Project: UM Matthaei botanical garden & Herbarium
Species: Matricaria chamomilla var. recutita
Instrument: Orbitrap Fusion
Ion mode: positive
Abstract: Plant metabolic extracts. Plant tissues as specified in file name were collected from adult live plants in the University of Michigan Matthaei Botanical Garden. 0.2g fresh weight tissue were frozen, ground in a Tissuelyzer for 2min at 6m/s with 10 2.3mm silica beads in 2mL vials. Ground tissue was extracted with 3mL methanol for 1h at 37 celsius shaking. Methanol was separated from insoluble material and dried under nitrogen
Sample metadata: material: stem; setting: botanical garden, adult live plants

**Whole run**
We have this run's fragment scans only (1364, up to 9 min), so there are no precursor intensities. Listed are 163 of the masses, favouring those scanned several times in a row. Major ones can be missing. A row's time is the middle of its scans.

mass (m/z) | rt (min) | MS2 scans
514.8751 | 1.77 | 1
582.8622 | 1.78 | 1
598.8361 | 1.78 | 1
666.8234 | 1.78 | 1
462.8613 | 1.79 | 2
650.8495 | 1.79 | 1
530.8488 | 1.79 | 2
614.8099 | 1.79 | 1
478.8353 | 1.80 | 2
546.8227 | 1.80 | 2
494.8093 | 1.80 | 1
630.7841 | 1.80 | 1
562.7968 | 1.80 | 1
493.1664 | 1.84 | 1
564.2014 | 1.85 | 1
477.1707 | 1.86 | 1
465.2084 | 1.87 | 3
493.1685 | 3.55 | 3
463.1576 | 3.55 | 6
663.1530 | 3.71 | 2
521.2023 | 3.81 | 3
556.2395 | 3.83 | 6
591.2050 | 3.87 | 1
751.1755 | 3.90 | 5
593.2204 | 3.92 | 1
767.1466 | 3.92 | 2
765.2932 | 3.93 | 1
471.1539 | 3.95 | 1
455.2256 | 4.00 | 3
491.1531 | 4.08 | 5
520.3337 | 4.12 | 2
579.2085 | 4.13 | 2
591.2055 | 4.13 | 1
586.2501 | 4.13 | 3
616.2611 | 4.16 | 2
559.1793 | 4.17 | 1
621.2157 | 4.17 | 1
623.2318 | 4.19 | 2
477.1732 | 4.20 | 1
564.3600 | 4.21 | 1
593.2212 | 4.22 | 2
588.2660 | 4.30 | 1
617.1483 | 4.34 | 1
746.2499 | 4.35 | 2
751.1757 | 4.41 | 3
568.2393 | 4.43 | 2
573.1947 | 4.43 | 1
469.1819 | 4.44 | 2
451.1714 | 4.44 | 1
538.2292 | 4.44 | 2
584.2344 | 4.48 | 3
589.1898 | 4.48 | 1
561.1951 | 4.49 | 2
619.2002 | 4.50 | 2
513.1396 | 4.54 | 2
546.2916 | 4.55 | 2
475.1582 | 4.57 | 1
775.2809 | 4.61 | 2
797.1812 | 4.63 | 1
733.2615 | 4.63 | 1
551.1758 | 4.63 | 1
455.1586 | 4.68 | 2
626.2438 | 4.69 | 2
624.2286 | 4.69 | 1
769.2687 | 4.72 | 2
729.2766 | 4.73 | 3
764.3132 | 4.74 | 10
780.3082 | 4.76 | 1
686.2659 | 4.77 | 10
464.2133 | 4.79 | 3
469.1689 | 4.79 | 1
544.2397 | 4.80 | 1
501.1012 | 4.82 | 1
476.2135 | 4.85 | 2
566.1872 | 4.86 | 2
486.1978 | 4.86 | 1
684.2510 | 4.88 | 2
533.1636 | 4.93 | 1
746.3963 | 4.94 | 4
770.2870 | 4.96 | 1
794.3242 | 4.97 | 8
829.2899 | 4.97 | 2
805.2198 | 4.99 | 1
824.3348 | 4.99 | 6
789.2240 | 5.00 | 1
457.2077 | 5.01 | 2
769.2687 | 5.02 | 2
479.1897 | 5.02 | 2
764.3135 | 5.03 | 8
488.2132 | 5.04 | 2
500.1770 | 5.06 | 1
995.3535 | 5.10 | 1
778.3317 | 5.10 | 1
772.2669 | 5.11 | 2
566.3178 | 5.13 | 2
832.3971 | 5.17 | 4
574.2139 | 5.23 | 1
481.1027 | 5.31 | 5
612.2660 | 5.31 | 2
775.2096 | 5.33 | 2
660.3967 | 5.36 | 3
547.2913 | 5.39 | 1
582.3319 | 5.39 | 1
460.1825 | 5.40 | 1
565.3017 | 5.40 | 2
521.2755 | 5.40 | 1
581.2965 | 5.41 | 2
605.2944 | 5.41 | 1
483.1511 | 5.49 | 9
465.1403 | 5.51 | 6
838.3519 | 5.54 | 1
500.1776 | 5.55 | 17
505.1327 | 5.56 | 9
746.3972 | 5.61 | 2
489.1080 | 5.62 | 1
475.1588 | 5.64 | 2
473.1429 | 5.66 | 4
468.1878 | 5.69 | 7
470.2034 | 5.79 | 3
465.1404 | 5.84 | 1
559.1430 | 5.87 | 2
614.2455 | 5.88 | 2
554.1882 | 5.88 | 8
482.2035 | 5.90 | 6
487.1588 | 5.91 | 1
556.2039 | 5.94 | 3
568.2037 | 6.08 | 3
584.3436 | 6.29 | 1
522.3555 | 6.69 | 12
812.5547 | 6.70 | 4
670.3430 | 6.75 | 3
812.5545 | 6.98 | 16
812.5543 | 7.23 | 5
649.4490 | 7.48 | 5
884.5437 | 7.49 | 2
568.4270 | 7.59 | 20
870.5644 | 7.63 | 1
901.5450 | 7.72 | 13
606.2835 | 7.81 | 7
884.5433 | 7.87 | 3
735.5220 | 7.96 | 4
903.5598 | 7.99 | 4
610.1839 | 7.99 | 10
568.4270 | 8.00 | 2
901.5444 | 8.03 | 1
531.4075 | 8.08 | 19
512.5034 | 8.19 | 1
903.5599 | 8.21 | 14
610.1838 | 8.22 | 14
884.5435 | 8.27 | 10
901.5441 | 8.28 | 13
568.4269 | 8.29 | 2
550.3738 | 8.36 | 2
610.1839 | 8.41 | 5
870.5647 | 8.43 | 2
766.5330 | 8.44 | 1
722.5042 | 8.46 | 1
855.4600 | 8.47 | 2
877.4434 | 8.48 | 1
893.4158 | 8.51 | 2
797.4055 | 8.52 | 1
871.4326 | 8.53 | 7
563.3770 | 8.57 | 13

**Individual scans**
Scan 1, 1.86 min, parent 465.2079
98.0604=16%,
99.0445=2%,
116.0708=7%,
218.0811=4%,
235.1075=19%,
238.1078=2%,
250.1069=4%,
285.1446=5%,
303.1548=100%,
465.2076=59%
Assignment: Tentatively COC1=C(NC(CCC(N)=O)COC2OC(CO)C(O)C(O)C2O)CC(O)(CO)CC1=O or a related isomer (C19H32N2O11, [M+H]+).
Fragment ions: 98.0604 C5H8NO+ | 116.0708 C5H10NO2+ | 235.1075 C12H15N2O3+ | 250.1069 C13H16NO4+ | 285.1446 C13H21N2O5+ | 303.1548 C13H23N2O6+ | 465.2076 C19H33N2O11+ (precursor)
Chance of each structure for C19H32N2O11 [M+H]+: COC1=C(NC(CCC(N)=O)COC2OC(CO)C(O)C(O)C2O)CC(O)(CO)CC1=O 26% | COC1=C(NC(CCC(N)=O)COC2C(CO)OC(O)C(O)C2O)CC(O)(CO)CC1=O 13% | none of these 61%

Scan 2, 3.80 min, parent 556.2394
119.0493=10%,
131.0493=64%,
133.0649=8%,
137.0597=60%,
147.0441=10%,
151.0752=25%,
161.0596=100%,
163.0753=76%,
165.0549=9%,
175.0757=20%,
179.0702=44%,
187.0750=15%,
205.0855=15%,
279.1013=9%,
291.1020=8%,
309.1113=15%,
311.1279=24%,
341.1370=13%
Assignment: Tentatively COc1cc(C(OC2OC(CO)C(O)C(O)C2O)C(CO)Oc2ccc(C=CCO)cc2OC)ccc1O or a related isomer (C26H34O12, [M+NH4]+).
Fragment ions: 119.0493 C8H7O+ | 131.0493 C9H7O+ | 133.0649 C9H9O+ | 137.0597 C8H9O2+ | 147.0441 C9H7O2+ | 151.0752 C9H11O2+ | 161.0596 C10H9O2+ | 163.0753 C10H11O2+ | 165.0549 C9H9O3+ | 175.0757 C11H11O2+ | 179.0702 C10H11O3+ | 187.0750 C12H11O2+ | 205.0855 C12H13O3+ | 279.1013 C18H15O3+ | 291.1020 C19H15O3+

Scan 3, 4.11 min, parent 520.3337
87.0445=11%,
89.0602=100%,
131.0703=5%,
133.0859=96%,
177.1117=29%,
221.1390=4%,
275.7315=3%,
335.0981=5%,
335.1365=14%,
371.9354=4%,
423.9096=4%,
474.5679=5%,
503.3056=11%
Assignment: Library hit: undecaethylene glycol; C22H46O12; [M+NH4]+; OCCOCCOCCOCCOCCOCCOCCOCCOCCOCCOCCO. Isomers are not excluded. Compound class: Organooxygen compounds.
Fragment ions: 87.0445 C4H7O2+ | 89.0602 C4H9O2+ | 131.0703 C6H11O3+ | 133.0859 C6H13O3+ | 177.1117 C8H17O4+ | 221.1390 C10H21O5+ | 503.3056 C22H47O12+ (NH3 lost)

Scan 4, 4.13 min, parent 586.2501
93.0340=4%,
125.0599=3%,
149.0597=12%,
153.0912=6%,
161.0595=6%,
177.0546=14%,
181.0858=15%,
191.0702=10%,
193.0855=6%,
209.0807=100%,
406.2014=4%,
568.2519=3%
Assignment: Tentatively Citrusin B, COc1cc(C(O)C(CO)Oc2c(OC)cc(C=CCO)cc2OC)ccc1OC1OC(CO)C(O)C(O)C1O or a related isomer (C27H36O13, [M+NH4]+).
Fragment ions: 149.0597 C9H9O2+ | 153.0912 C9H13O2+ | 161.0595 C10H9O2+ | 177.0546 C10H9O3+ | 181.0858 C10H13O3+ | 191.0702 C11H11O3+ | 193.0855 C11H13O3+ | 209.0807 C11H13O4+
Chance of each structure for C27H36O13 [M+NH4]+: Citrusin B, COc1cc(C(O)C(CO)Oc2c(OC)cc(C=CCO)cc2OC)ccc1OC1OC(CO)C(O)C(O)C1O 30% | Guaiacylglycerol beta-sinapyl ether 7-O-glucoside, COc1cc(C(OC2OC(CO)C(O)C(O)C2O)C(CO)Oc2c(OC)cc(C=CCO)cc2OC)ccc1O 11% | COc1cc(C(O)C(CO)Oc2c(OC)cc(C=CCOC3OC(CO)C(O)C(O)C3O)cc2OC)ccc1O 3% | none of these 56%

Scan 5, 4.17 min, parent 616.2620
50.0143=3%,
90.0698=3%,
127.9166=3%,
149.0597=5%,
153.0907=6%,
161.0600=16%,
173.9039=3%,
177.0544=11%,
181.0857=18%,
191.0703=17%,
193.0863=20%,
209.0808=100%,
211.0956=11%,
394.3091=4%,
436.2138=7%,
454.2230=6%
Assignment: Tentatively COc1cc(C=CCO)cc(OC)c1OC(CO)C(O)c1cc(OC)c(OC2OC(CO)C(O)C(O)C2O)c(OC)c1 or a related isomer (C28H38O14, [M+NH4]+). Class: Lignan glycosides.
Fragment ions: 149.0597 C9H9O2+ | 153.0907 C9H13O2+ | 161.0600 C10H9O2+ | 177.0544 C10H9O3+ | 181.0857 C10H13O3+ | 191.0703 C11H11O3+ | 193.0863 C11H13O3+ | 209.0808 C11H13O4+ | 211.0956 C11H15O4+ | 436.2138 C26H30NO5+ | 454.2230 C26H32NO6+
Chance of each structure for C28H38O14 [M+NH4]+: COc1cc(C=CCO)cc(OC)c1OC(CO)C(O)c1cc(OC)c(OC2OC(CO)C(O)C(O)C2O)c(OC)c1 11% | COc1cc(C(O)C(COC2OC(CO)C(O)C(O)C2O)Oc2c(OC)cc(C=CCO)cc2OC)cc(OC)c1O 9% | COc1cc(C(O)C(CO)Oc2c(OC)cc(C=CCOC3OC(CO)C(O)C(O)C3O)cc2OC)cc(OC)c1O 4% | COc1cc(C(O)C(COC2C(O)OC(CO)C(O)C2O)Oc2c(OC)cc(C=CCO)cc2OC)cc(OC)c1O 3% | none of these 73%

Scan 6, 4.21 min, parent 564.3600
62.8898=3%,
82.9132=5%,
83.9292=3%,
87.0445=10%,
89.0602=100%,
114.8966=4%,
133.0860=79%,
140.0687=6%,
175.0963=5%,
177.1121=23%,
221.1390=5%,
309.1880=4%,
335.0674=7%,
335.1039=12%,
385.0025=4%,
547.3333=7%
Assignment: Level 3: C24H50O13 | [M+NH4]+ | dodecaethylene glycol or isomer | OCCOCCOCCOCCOCCOCCOCCOCCOCCOCCOCCOCCO. Class: Organic oxygen compounds / Organooxygen compounds.
Fragment ions: 87.0445 C4H7O2+ | 89.0602 C4H9O2+ | 133.0860 C6H13O3+ | 175.0963 C8H15O4+ | 177.1121 C8H17O4+ | 221.1390 C10H21O5+ | 547.3333 C24H51O13+ (NH3 lost)

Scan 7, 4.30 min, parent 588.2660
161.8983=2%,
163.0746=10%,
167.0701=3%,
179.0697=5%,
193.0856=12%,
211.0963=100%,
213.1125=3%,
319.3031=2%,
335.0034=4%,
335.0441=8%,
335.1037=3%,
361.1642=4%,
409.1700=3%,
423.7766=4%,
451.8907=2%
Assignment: Tentatively COc1cc(C(O)C(CO)Oc2c(OC)cc(CCCO)cc2OC)ccc1OC1OC(CO)C(O)C(O)C1O or a related isomer (C27H38O13, [M+NH4]+). Class: Lignan glycosides.
Fragment ions: 163.0746 C10H11O2+ | 179.0697 C10H11O3+ | 193.0856 C11H13O3+ | 211.0963 C11H15O4+

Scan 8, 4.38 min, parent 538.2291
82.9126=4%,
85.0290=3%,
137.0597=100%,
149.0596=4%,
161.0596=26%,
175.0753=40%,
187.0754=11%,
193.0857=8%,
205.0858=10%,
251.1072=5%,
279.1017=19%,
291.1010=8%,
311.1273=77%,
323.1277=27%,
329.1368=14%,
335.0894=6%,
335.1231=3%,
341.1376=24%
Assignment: Level 3: C26H32O11 | [M+NH4]+ | Dehydrodiconiferyl alcohol 4-O-beta-D-glucopyranoside or isomer | COc1cc(C2Oc3c(OC)cc(C=CCO)cc3C2CO)ccc1OC1OC(CO)C(O)C(O)C1O. Compound class: Phenylpropanoids and polyketides / 2-arylbenzofuran flavonoids.
Fragment ions: 85.0290 C4H5O2+ | 137.0597 C8H9O2+ | 149.0596 C9H9O2+ | 161.0596 C10H9O2+ | 175.0753 C11H11O2+ | 187.0754 C12H11O2+ | 193.0857 C11H13O3+ | 205.0858 C12H13O3+ | 251.1072 C17H15O2+ | 279.1017 C18H15O3+ | 291.1010 C19H15O3+ | 311.1273 C19H19O4+ | 341.1376 C20H21O5+

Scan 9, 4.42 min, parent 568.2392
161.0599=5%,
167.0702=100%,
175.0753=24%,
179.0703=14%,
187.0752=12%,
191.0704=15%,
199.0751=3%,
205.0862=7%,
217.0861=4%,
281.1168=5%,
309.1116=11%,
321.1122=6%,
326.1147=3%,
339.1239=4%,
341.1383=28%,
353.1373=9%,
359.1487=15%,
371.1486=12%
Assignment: Tentatively Scorzonoside, COc1cc(C2Oc3c(OC)cc(C=CCO)cc3C2CO)cc(OC)c1OC1OC(CO)C(O)C(O)C1O or a related isomer (C27H34O12, [M+NH4]+). Class: 2-arylbenzofuran flavonoids.
Fragment ions: 161.0599 C10H9O2+ | 167.0702 C9H11O3+ | 175.0753 C11H11O2+ | 179.0703 C10H11O3+ | 187.0752 C12H11O2+ | 191.0704 C11H11O3+ | 205.0862 C12H13O3+ | 281.1168 C18H17O3+ | 309.1116 C19H17O4+ | 341.1383 C20H21O5+ | 359.1487 C20H23O6+ | 371.1486 C21H23O6+
Chance of each structure for C27H34O12 [M+NH4]+: Scorzonoside, COc1cc(C2Oc3c(OC)cc(C=CCO)cc3C2CO)cc(OC)c1OC1OC(CO)C(O)C(O)C1O 13% | COc1cc(C2Oc3c(OC)cc(C=CCO)cc3C2COC2OC(CO)C(O)C(O)C2O)cc(OC)c1O 4% | none of these 83%

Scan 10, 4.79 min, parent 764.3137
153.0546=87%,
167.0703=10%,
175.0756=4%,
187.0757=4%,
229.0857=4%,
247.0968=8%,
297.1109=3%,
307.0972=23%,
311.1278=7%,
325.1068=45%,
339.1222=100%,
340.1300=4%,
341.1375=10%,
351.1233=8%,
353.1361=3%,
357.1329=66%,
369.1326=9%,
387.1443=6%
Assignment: Likely formula C37H46O16 ([M+NH4]+, ion C37H50NO16+). Class: 2-arylbenzofuran flavonoids.
Fragment ions: 153.0546 C8H9O3+ | 167.0703 C9H11O3+ | 175.0756 C11H11O2+ | 187.0757 C12H11O2+ | 229.0857 C14H13O3+ | 247.0968 C14H15O4+ | 307.0972 C19H15O4+ | 311.1278 C19H19O4+ | 325.1068 C19H17O5+ | 339.1222 C20H19O5+ | 341.1375 C20H21O5+ | 351.1233 C21H19O5+ | 357.1329 C20H21O6+ | 369.1326 C21H21O6+ | 387.1443 C21H23O7+
Chance of each structure for C37H46O16 [M+NH4]+: COc1cc(C(O)C(CO)Oc2c(OC)cc(C3Oc4c(OC)cc(C=CCO)cc4C3COC3OC(CO)C(O)C(O)C3O)cc2OC)ccc1O 13% | COc1cc(C(O)C(CO)Oc2c(OC)cc(C3Oc4c(OC)cc(C=CCO)cc4C3CO)cc2OC)ccc1OC1OC(CO)C(O)C(O)C1O (in silico) 3% | none of these 84%

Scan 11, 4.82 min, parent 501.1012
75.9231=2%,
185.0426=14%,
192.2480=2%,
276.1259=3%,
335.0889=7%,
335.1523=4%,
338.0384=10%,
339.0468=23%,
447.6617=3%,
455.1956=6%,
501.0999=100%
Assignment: Tentatively Isorhamnetin-3-O-glucoside, COc1cc(-c2oc3cc(O)cc(O)c3c(=O)c2OC2OC(CO)C(O)C(O)C2O)ccc1O or a related isomer (C22H22O12, [M+Na]+). Class: Flavonoids.
Fragment ions: 185.0426 C6H10NaO5+ | 335.0889 C18H16NaO5+ | 338.0384 C16H11NaO7+• | 339.0468 C16H12NaO7+ | 501.0999 C22H22NaO12+ (precursor)

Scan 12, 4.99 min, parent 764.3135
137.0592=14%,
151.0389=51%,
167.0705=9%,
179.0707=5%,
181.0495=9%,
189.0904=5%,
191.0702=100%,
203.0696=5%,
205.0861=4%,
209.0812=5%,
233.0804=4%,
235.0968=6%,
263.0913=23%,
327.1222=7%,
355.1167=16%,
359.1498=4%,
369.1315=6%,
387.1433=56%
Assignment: Tentatively COc1cc(C2OC(c3cc(OC)c(OC(CO)C(O)c4ccc(OC5OC(CO)C(O)C(O)C5O)c(OC)c4)c(OC)c3)C3COCC23)ccc1O or a related isomer (C37H46O16, [M+NH4]+). Class: Lignan glycosides.
Fragment ions: 137.0592 C8H9O2+ | 151.0389 C8H7O3+ | 167.0705 C9H11O3+ | 179.0707 C10H11O3+ | 181.0495 C9H9O4+ | 189.0904 C12H13O2+ | 191.0702 C11H11O3+ | 203.0696 C12H11O3+ | 209.0812 C11H13O4+ | 233.0804 C13H13O4+ | 235.0968 C13H15O4+ | 263.0913 C14H15O5+ | 327.1222 C19H19O5+ | 355.1167 C20H19O6+ | 387.1433 C21H23O7+

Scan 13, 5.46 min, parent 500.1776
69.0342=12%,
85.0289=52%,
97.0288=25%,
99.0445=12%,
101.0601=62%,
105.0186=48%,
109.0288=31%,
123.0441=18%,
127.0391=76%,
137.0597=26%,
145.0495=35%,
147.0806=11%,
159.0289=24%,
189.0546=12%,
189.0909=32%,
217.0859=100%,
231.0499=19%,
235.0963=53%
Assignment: Likely formula C22H26O12 ([M+NH4]+, ion C22H30NO12+).
Fragment ions: 69.0342 C4H5O+ | 85.0289 C4H5O2+ | 97.0288 C5H5O2+ | 99.0445 C5H7O2+ | 101.0601 C5H9O2+ | 105.0186 C3H5O4+ | 109.0288 C6H5O2+ | 123.0441 C7H7O2+ | 127.0391 C6H7O3+ | 137.0597 C8H9O2+ | 145.0495 C6H9O4+ | 147.0806 C10H11O+ | 159.0289 C6H7O5+ | 189.0546 C11H9O3+ | 189.0909 C12H13O2+ | 217.0859 C13H13O3+ | 231.0499 C9H11O7+ | 235.0963 C13H15O4+

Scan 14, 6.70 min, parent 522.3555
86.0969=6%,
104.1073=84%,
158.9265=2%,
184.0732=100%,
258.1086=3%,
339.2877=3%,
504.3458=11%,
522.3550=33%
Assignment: [M+H]+ of LPC 18:1, C26H52NO7P (rule-based lipid annotation). The chain is known only by its carbons and double bonds.
Fragment ions: 86.0969 C5H12N+ | 104.1073 C5H14NO+ | 184.0732 C5H15NO4P+ | 504.3458 C26H51NO6P+ (H2O lost) | 522.3550 C26H53NO7P+ (precursor)

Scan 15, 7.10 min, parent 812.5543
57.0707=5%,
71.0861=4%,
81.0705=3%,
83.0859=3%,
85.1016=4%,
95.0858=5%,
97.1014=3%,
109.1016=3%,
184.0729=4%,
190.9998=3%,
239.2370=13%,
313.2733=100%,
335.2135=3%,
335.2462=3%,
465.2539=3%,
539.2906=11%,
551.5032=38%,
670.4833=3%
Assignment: sulfoquinovosyldiacylglycerol; SQDG 16:0_16:0; C41H78O12S; [M+NH4]+. The spectrum gives chain length, not branching or attachment site.
Fragment ions: 57.0707 C4H9+ | 71.0861 C5H11+ | 95.0858 C7H11+ | 239.2370 C16H31O+ | 313.2733 C19H37O3+ | 539.2906 C25H47O10S+ | 551.5032 C35H67O4+

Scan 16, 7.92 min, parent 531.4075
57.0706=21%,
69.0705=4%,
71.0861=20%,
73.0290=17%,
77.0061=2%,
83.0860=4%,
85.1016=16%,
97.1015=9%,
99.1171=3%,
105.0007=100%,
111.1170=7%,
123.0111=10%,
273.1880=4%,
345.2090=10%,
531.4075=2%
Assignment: Level 3: C30H58O5S | [M+H]+ | C(CC(=O)OCCCCCCCCCCCC)SCCC(=O)OCCCCCCC(O)CCCCC or isomer The spectrum does not place double bonds or branches. (Carboxylic acids and derivatives).
Fragment ions: 71.0861 C5H11+ | 73.0290 C3H5O2+ | 77.0061 C2H5OS+ | 83.0860 C6H11+ | 85.1016 C6H13+ | 97.1015 C7H13+ | 99.1171 C7H15+ | 105.0007 C3H5O2S+ | 111.1170 C8H15+ | 123.0111 C3H7O3S+ | 273.1880 C15H29O2S+ | 345.2090 C18H33O4S+ | 531.4075 C30H59O5S+ (precursor)

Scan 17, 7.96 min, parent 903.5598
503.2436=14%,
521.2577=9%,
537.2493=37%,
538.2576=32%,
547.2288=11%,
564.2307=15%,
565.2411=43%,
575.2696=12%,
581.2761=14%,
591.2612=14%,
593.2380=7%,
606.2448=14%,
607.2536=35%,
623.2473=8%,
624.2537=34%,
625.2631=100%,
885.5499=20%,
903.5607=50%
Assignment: Tentatively C=Cc1c(C)c2cc3nc(c4c5nc(cc6[nH]c(cc1[nH]2)c(C)c6CC)C(C)=C5C(=O)OC4(O)C(=O)OC)C(CCC(=O)OCC=C(C)CCCC(C)CCCC(C)CCCC(C)C)C3C or a related isomer (C55H74N4O7, [M+H]+). Class: Tetrapyrroles and derivatives.
Fragment ions: 521.2577 C32H33N4O3+ | 537.2493 C32H33N4O4+ | 575.2696 C37H37NO5+• | 581.2761 C34H37N4O5+ | 591.2612 C35H35N4O5+ | 593.2380 C34H33N4O6+ | 606.2448 C35H34N4O6+• | 607.2536 C35H35N4O6+ | 625.2631 C35H37N4O7+ | 885.5499 C55H73N4O6+ (H2O lost) | 903.5607 C55H75N4O7+ (precursor)

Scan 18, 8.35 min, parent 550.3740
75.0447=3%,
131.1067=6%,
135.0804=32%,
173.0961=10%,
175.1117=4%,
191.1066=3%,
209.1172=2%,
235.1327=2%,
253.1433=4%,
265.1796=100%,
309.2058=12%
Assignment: [M+NH4]+ of C31H48O7; best candidate, uncertain: CCCCOCCOCC(O)COc1ccc(C(C)(C)c2ccc(OCC(O)COCCCC)cc2)cc1. Class: Benzene and substituted derivatives.
Fragment ions: 131.1067 C7H15O2+ | 135.0804 C9H11O+ | 173.0961 C12H13O+ | 253.1433 C14H21O4+ | 265.1796 C16H25O3+ | 309.2058 C18H29O4+
Chance of each structure for C31H48O7 [M+NH4]+: CCCCOCCOCC(O)COc1ccc(C(C)(C)c2ccc(OCC(O)COCCCC)cc2)cc1 65% | CC(C)COCCOCC(O)COc1ccc(C(C)(C)c2ccc(OCC(O)COCC(C)C)cc2)cc1 (in silico) 3% | none of these 32%

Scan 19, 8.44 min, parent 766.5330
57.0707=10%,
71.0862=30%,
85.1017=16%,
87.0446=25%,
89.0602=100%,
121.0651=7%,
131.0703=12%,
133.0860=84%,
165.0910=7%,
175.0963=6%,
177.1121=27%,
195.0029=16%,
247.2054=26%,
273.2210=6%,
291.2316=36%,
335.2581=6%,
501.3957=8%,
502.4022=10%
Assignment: Tentatively CCCCCCCCCc1ccc(OCCOCCOCCOCCOCCOCCOCCOCCOCCOCCOCCOCCO)cc1 or a related isomer (C39H72O13, [M+NH4]+).
Fragment ions: 57.0707 C4H9+ | 71.0862 C5H11+ | 85.1017 C6H13+ | 87.0446 C4H7O2+ | 89.0602 C4H9O2+ | 121.0651 C8H9O+ | 131.0703 C6H11O3+ | 133.0860 C6H13O3+ | 165.0910 C10H13O2+ | 175.0963 C8H15O4+ | 177.1121 C8H17O4+ | 247.2054 C17H27O+ | 273.2210 C19H29O+ | 291.2316 C19H31O2+ | 335.2581 C21H35O3+
Chance of each structure for C39H72O13 [M+NH4]+: CCCCCCCCCc1ccc(OCCOCCOCCOCCOCCOCCOCCOCCOCCOCCOCCOCCO)cc1 33% | CCCCCCC(C)(C)c1ccc(OCCOCCOCCOCCOCCOCCOCCOCCOCCOCCOCCOCCO)cc1 4% | none of these 63%

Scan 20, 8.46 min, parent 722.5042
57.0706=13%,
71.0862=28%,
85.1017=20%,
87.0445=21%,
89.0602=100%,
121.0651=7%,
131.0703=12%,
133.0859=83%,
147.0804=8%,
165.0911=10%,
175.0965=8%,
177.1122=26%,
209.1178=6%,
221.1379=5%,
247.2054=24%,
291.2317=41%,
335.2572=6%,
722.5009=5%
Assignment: Tentatively CCCCCCCCCc1ccc(OCCOCCOCCOCCOCCOCCOCCOCCOCCOCCOCCO)cc1 or a related isomer (C37H68O12, [M+NH4]+). Class: Phenol ethers.
Fragment ions: 57.0706 C4H9+ | 71.0862 C5H11+ | 85.1017 C6H13+ | 87.0445 C4H7O2+ | 89.0602 C4H9O2+ | 121.0651 C8H9O+ | 131.0703 C6H11O3+ | 133.0859 C6H13O3+ | 147.0804 C10H11O+ | 165.0911 C10H13O2+ | 175.0965 C8H15O4+ | 177.1122 C8H17O4+ | 209.1178 C12H17O3+ | 221.1379 C10H21O5+ | 247.2054 C17H27O+ | 291.2317 C19H31O2+ | 335.2572 C21H35O3+ | 722.5009 C37H72NO12+ (precursor)
Chance of each structure for C37H68O12 [M+NH4]+: CCCCCCCCCc1ccc(OCCOCCOCCOCCOCCOCCOCCOCCOCCOCCOCCO)cc1 37% | CCCCCCC(C)(C)c1ccc(OCCOCCOCCOCCOCCOCCOCCOCCOCCOCCOCCO)cc1 11% | CCC(C)CCC(CC)c1ccc(OCCOCCOCCOCCOCCOCCOCCOCCOCCOCCOCCO)cc1 6% | none of these 46%

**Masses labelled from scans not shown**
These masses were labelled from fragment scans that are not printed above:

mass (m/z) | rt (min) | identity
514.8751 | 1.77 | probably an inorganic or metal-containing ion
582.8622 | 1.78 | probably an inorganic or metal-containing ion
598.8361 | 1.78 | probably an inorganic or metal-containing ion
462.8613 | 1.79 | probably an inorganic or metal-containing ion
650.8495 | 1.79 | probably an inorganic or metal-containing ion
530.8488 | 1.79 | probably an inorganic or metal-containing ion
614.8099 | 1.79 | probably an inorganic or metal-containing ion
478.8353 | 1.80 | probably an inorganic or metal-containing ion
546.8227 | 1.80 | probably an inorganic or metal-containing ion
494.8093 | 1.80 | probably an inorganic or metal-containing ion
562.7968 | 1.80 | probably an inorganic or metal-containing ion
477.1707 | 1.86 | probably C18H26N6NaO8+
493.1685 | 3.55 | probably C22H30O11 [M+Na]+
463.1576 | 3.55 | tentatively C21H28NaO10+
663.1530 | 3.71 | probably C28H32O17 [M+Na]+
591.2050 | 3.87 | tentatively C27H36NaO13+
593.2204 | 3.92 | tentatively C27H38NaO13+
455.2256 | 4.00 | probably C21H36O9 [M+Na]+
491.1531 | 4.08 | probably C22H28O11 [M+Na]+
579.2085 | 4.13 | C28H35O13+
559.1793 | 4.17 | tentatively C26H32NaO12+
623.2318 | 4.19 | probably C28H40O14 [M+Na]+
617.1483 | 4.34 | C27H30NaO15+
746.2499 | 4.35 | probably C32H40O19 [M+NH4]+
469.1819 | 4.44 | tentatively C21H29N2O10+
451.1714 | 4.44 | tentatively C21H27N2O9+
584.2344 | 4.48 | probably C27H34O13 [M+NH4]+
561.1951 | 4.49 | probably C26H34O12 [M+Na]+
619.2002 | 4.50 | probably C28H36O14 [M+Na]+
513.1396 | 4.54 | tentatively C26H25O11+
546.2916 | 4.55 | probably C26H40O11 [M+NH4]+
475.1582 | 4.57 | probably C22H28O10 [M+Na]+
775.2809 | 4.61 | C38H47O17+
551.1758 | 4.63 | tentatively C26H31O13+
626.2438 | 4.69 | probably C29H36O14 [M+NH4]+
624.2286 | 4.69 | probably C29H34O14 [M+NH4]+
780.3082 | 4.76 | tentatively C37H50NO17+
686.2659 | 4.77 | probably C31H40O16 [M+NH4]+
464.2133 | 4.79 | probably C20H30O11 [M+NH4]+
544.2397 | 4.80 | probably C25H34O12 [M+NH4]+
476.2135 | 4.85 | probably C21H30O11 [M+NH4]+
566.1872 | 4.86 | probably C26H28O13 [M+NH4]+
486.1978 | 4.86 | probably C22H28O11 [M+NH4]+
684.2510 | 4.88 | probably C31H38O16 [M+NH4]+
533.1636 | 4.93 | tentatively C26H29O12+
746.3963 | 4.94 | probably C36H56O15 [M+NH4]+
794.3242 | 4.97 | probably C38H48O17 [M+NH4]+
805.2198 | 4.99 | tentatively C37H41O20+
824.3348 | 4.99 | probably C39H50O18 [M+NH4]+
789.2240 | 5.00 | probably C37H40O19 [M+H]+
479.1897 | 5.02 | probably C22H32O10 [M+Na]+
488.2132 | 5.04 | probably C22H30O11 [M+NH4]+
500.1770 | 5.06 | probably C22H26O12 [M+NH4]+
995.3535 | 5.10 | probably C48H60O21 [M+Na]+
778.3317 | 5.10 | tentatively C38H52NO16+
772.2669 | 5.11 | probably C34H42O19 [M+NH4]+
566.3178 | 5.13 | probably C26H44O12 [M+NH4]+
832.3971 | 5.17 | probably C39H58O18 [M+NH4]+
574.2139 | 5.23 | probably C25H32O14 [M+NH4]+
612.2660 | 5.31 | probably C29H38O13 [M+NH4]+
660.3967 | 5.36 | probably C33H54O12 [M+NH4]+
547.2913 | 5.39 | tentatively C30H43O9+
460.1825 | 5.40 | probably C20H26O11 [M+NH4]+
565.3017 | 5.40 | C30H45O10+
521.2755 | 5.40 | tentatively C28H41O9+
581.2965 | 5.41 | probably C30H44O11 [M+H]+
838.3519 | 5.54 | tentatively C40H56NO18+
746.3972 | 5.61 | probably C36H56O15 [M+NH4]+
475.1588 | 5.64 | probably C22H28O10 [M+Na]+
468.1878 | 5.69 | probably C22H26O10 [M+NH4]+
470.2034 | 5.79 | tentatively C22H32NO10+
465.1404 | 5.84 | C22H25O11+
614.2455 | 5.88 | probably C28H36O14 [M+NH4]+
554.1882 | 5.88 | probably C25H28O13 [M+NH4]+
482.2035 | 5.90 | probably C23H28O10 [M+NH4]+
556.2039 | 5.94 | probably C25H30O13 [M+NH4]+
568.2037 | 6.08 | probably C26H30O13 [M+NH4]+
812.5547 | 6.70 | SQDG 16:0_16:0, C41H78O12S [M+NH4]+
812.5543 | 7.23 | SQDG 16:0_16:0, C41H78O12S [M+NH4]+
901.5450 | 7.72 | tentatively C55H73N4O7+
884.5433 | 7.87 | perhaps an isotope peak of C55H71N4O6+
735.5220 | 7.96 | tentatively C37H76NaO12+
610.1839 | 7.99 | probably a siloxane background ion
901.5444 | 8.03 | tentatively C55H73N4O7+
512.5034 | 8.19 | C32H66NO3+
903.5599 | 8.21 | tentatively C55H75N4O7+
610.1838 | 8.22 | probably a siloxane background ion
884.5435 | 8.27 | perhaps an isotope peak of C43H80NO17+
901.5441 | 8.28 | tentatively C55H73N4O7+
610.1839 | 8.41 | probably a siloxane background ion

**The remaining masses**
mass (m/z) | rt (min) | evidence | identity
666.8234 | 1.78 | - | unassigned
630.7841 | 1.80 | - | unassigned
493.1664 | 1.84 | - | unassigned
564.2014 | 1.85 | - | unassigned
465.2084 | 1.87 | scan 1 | tentatively COC1=C(NC(CCC(N)=O)COC2OC(CO)C(O)C(O)C2O)CC(O)(CO)CC1=O or an isomer, C19H32N2O11 [M+H]+
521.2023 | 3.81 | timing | probably [M+H-H2O]+ of the molecule that gives 556.2395 (C26H34O12)
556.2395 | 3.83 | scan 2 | tentatively COc1cc(C(OC2OC(CO)C(O)C(O)C2O)C(CO)Oc2ccc(C=CCO)cc2OC)ccc1O or an isomer, C26H34O12 [M+NH4]+
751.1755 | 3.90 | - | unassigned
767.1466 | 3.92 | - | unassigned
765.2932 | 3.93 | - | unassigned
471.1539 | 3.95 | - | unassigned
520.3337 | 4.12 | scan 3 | putatively undecaethylene glycol, C22H46O12 [M+NH4]+, usually a lab contaminant
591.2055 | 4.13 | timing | probably [M+Na]+ of the molecule that gives 586.2501 (tentatively Citrusin B or an isomer)
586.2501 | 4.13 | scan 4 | tentatively Citrusin B or an isomer, C27H36O13 [M+NH4]+
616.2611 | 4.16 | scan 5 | tentatively COc1cc(C=CCO)cc(OC)c1OC(CO)C(O)c1cc(OC)c(OC2OC(CO)C(O)C(O)C2O)c(OC)c1 or an isomer, C28H38O14 [M+NH4]+
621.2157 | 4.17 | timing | probably [M+Na]+ of the molecule that gives 616.2611 (C28H38O14)
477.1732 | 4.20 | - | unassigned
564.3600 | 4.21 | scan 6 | tentatively dodecaethylene glycol or an isomer, C24H50O13 [M+NH4]+, usually a lab contaminant
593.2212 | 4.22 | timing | probably [M+Na]+ of the molecule that gives 588.2660 (C27H38O13)
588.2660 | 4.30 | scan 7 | tentatively COc1cc(C(O)C(CO)Oc2c(OC)cc(CCCO)cc2OC)ccc1OC1OC(CO)C(O)C(O)C1O or an isomer, C27H38O13 [M+NH4]+
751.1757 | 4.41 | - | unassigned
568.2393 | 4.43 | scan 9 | tentatively Scorzonoside or an isomer, C27H34O12 [M+NH4]+
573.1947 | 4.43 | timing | probably [M+Na]+ of the molecule that gives 568.2393 (tentatively Scorzonoside or an isomer)
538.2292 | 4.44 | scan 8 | tentatively Dehydrodiconiferyl alcohol 4-O-beta-D-glucopyranoside or an isomer, C26H32O11 [M+NH4]+
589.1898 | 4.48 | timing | probably [M+Na]+ of the molecule that gives 584.2344 (C27H34O13)
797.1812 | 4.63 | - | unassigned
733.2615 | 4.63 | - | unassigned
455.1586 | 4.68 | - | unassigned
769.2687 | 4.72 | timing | probably [M+Na]+ of the molecule that gives 764.3132 (C37H46O16)
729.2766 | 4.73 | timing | probably [M+H-H2O]+ of the molecule that gives 764.3132 (C37H46O16)
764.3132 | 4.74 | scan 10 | probably C37H46O16 [M+NH4]+
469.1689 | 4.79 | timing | probably [M+Na]+ of the molecule that gives 464.2133 (C20H30O11)
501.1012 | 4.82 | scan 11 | tentatively Isorhamnetin-3-O-glucoside or an isomer, C22H22O12 [M+Na]+
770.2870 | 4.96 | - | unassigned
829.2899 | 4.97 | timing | probably [M+Na]+ of the molecule that gives 824.3348 (C39H50O18)
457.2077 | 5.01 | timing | probably [M+H]+ of the molecule that gives 479.1897 (C22H32O10)
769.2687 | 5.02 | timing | probably [M+Na]+ of the molecule that gives 764.3135 (C37H46O16)
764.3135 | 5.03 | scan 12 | tentatively COc1cc(C2OC(c3cc(OC)c(OC(CO)C(O)c4ccc(OC5OC(CO)C(O)C(O)C5O)c(OC)c4)c(OC)c3)C3COCC23)ccc1O or an isomer, C37H46O16 [M+NH4]+
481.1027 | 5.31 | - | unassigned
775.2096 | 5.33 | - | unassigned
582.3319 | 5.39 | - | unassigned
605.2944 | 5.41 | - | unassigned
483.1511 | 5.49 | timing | probably [M+H]+ of the molecule that gives 500.1776 (C22H26O12)
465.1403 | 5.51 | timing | probably [M+H-H2O]+ of the molecule that gives 500.1776 (C22H26O12)
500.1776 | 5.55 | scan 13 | probably C22H26O12 [M+NH4]+
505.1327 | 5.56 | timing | probably [M+Na]+ of the molecule that gives 500.1776 (C22H26O12)
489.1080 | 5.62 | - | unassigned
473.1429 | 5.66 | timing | probably [M+Na]+ of the molecule that gives 468.1878 (C22H26O10)
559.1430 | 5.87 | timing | probably [M+Na]+ of the molecule that gives 554.1882 (C25H28O13)
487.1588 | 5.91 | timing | probably [M+Na]+ of the molecule that gives 482.2035 (C23H28O10)
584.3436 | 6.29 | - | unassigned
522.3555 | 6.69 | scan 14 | LPC 18:1, C26H52NO7P [M+H]+
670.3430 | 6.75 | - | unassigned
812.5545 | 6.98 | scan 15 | SQDG 16:0_16:0, C41H78O12S [M+NH4]+
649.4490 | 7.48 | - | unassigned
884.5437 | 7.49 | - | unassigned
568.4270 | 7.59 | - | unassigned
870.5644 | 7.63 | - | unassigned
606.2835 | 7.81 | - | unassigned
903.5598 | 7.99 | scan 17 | tentatively C=Cc1c(C)c2cc3nc(c4c5nc(cc6[nH]c(cc1[nH]2)c(C)c6CC)C(C)=C5C(=O)OC4(O)C(=O)OC)C(CCC(=O)OCC=C(C)CCCC(C)CCCC(C)CCCC(C)C)C3C or an isomer, C55H74N4O7 [M+H]+
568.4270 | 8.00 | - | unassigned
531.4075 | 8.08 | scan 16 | tentatively CCCCCCCCCCCCOC(=O)CCSCCC(=O)OCCCCCCC(O)CCCCC or an isomer, C30H58O5S [M+H]+, usually a lab contaminant
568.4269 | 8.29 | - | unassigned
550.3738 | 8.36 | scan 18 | tentatively CCCCOCCOCC(O)COc1ccc(C(C)(C)c2ccc(OCC(O)COCCCC)cc2)cc1, C31H48O7 [M+NH4]+, usually a lab contaminant
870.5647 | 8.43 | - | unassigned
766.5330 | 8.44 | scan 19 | tentatively CCCCCCCCCc1ccc(OCCOCCOCCOCCOCCOCCOCCOCCOCCOCCOCCOCCO)cc1 or an isomer, C39H72O13 [M+NH4]+, usually a lab contaminant
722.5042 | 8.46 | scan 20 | tentatively CCCCCCCCCc1ccc(OCCOCCOCCOCCOCCOCCOCCOCCOCCOCCOCCO)cc1 or an isomer, C37H68O12 [M+NH4]+, usually a lab contaminant
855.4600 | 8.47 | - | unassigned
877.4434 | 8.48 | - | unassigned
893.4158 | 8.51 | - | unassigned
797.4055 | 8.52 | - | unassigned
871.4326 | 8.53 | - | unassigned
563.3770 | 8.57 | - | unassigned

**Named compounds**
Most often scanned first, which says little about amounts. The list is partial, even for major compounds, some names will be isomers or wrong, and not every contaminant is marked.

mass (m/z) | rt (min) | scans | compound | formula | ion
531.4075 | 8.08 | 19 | tentatively CCCCCCCCCCCCOC(=O)CCSCCC(=O)OCCCCCCC(O)CCCCC or an isomer, usually a lab contaminant | C30H58O5S | [M+H]+
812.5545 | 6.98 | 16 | SQDG 16:0_16:0 | C41H78O12S | [M+NH4]+
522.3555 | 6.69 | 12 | LPC 18:1 | C26H52NO7P | [M+H]+
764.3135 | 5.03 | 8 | tentatively COc1cc(C2OC(c3cc(OC)c(OC(CO)C(O)c4ccc(OC5OC(CO)C(O)C(O)C5O)c(OC)c4)c(OC)c3)C3COCC23)ccc1O or an isomer | C37H46O16 | [M+NH4]+
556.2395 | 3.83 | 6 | tentatively COc1cc(C(OC2OC(CO)C(O)C(O)C2O)C(CO)Oc2ccc(C=CCO)cc2OC)ccc1O or an isomer | C26H34O12 | [M+NH4]+
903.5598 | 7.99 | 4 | tentatively C=Cc1c(C)c2cc3nc(c4c5nc(cc6[nH]c(cc1[nH]2)c(C)c6CC)C(C)=C5C(=O)OC4(O)C(=O)OC)C(CCC(=O)OCC=C(C)CCCC(C)CCCC(C)CCCC(C)C)C3C or an isomer | C55H74N4O7 | [M+H]+
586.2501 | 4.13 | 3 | tentatively Citrusin B or an isomer | C27H36O13 | [M+NH4]+
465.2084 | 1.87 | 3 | tentatively COC1=C(NC(CCC(N)=O)COC2OC(CO)C(O)C(O)C2O)CC(O)(CO)CC1=O or an isomer | C19H32N2O11 | [M+H]+
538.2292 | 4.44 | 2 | tentatively Dehydrodiconiferyl alcohol 4-O-beta-D-glucopyranoside or an isomer | C26H32O11 | [M+NH4]+
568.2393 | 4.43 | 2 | tentatively Scorzonoside or an isomer | C27H34O12 | [M+NH4]+
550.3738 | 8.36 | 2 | tentatively CCCCOCCOCC(O)COc1ccc(C(C)(C)c2ccc(OCC(O)COCCCC)cc2)cc1, usually a lab contaminant | C31H48O7 | [M+NH4]+
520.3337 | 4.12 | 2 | putatively undecaethylene glycol, usually a lab contaminant | C22H46O12 | [M+NH4]+
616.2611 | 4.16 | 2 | tentatively COc1cc(C=CCO)cc(OC)c1OC(CO)C(O)c1cc(OC)c(OC2OC(CO)C(O)C(O)C2O)c(OC)c1 or an isomer | C28H38O14 | [M+NH4]+
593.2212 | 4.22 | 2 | tentatively COc1cc(C(O)C(CO)Oc2c(OC)cc(CCCO)cc2OC)ccc1OC1OC(CO)C(O)C(O)C1O or an isomer | C27H38O13 | probably [M+Na]+
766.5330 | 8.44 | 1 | tentatively CCCCCCCCCc1ccc(OCCOCCOCCOCCOCCOCCOCCOCCOCCOCCOCCOCCO)cc1 or an isomer, usually a lab contaminant | C39H72O13 | [M+NH4]+
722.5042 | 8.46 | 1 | tentatively CCCCCCCCCc1ccc(OCCOCCOCCOCCOCCOCCOCCOCCOCCOCCOCCO)cc1 or an isomer, usually a lab contaminant | C37H68O12 | [M+NH4]+
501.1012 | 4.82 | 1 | tentatively Isorhamnetin-3-O-glucoside or an isomer | C22H22O12 | [M+Na]+
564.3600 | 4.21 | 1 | tentatively dodecaethylene glycol or an isomer, usually a lab contaminant | C24H50O13 | [M+NH4]+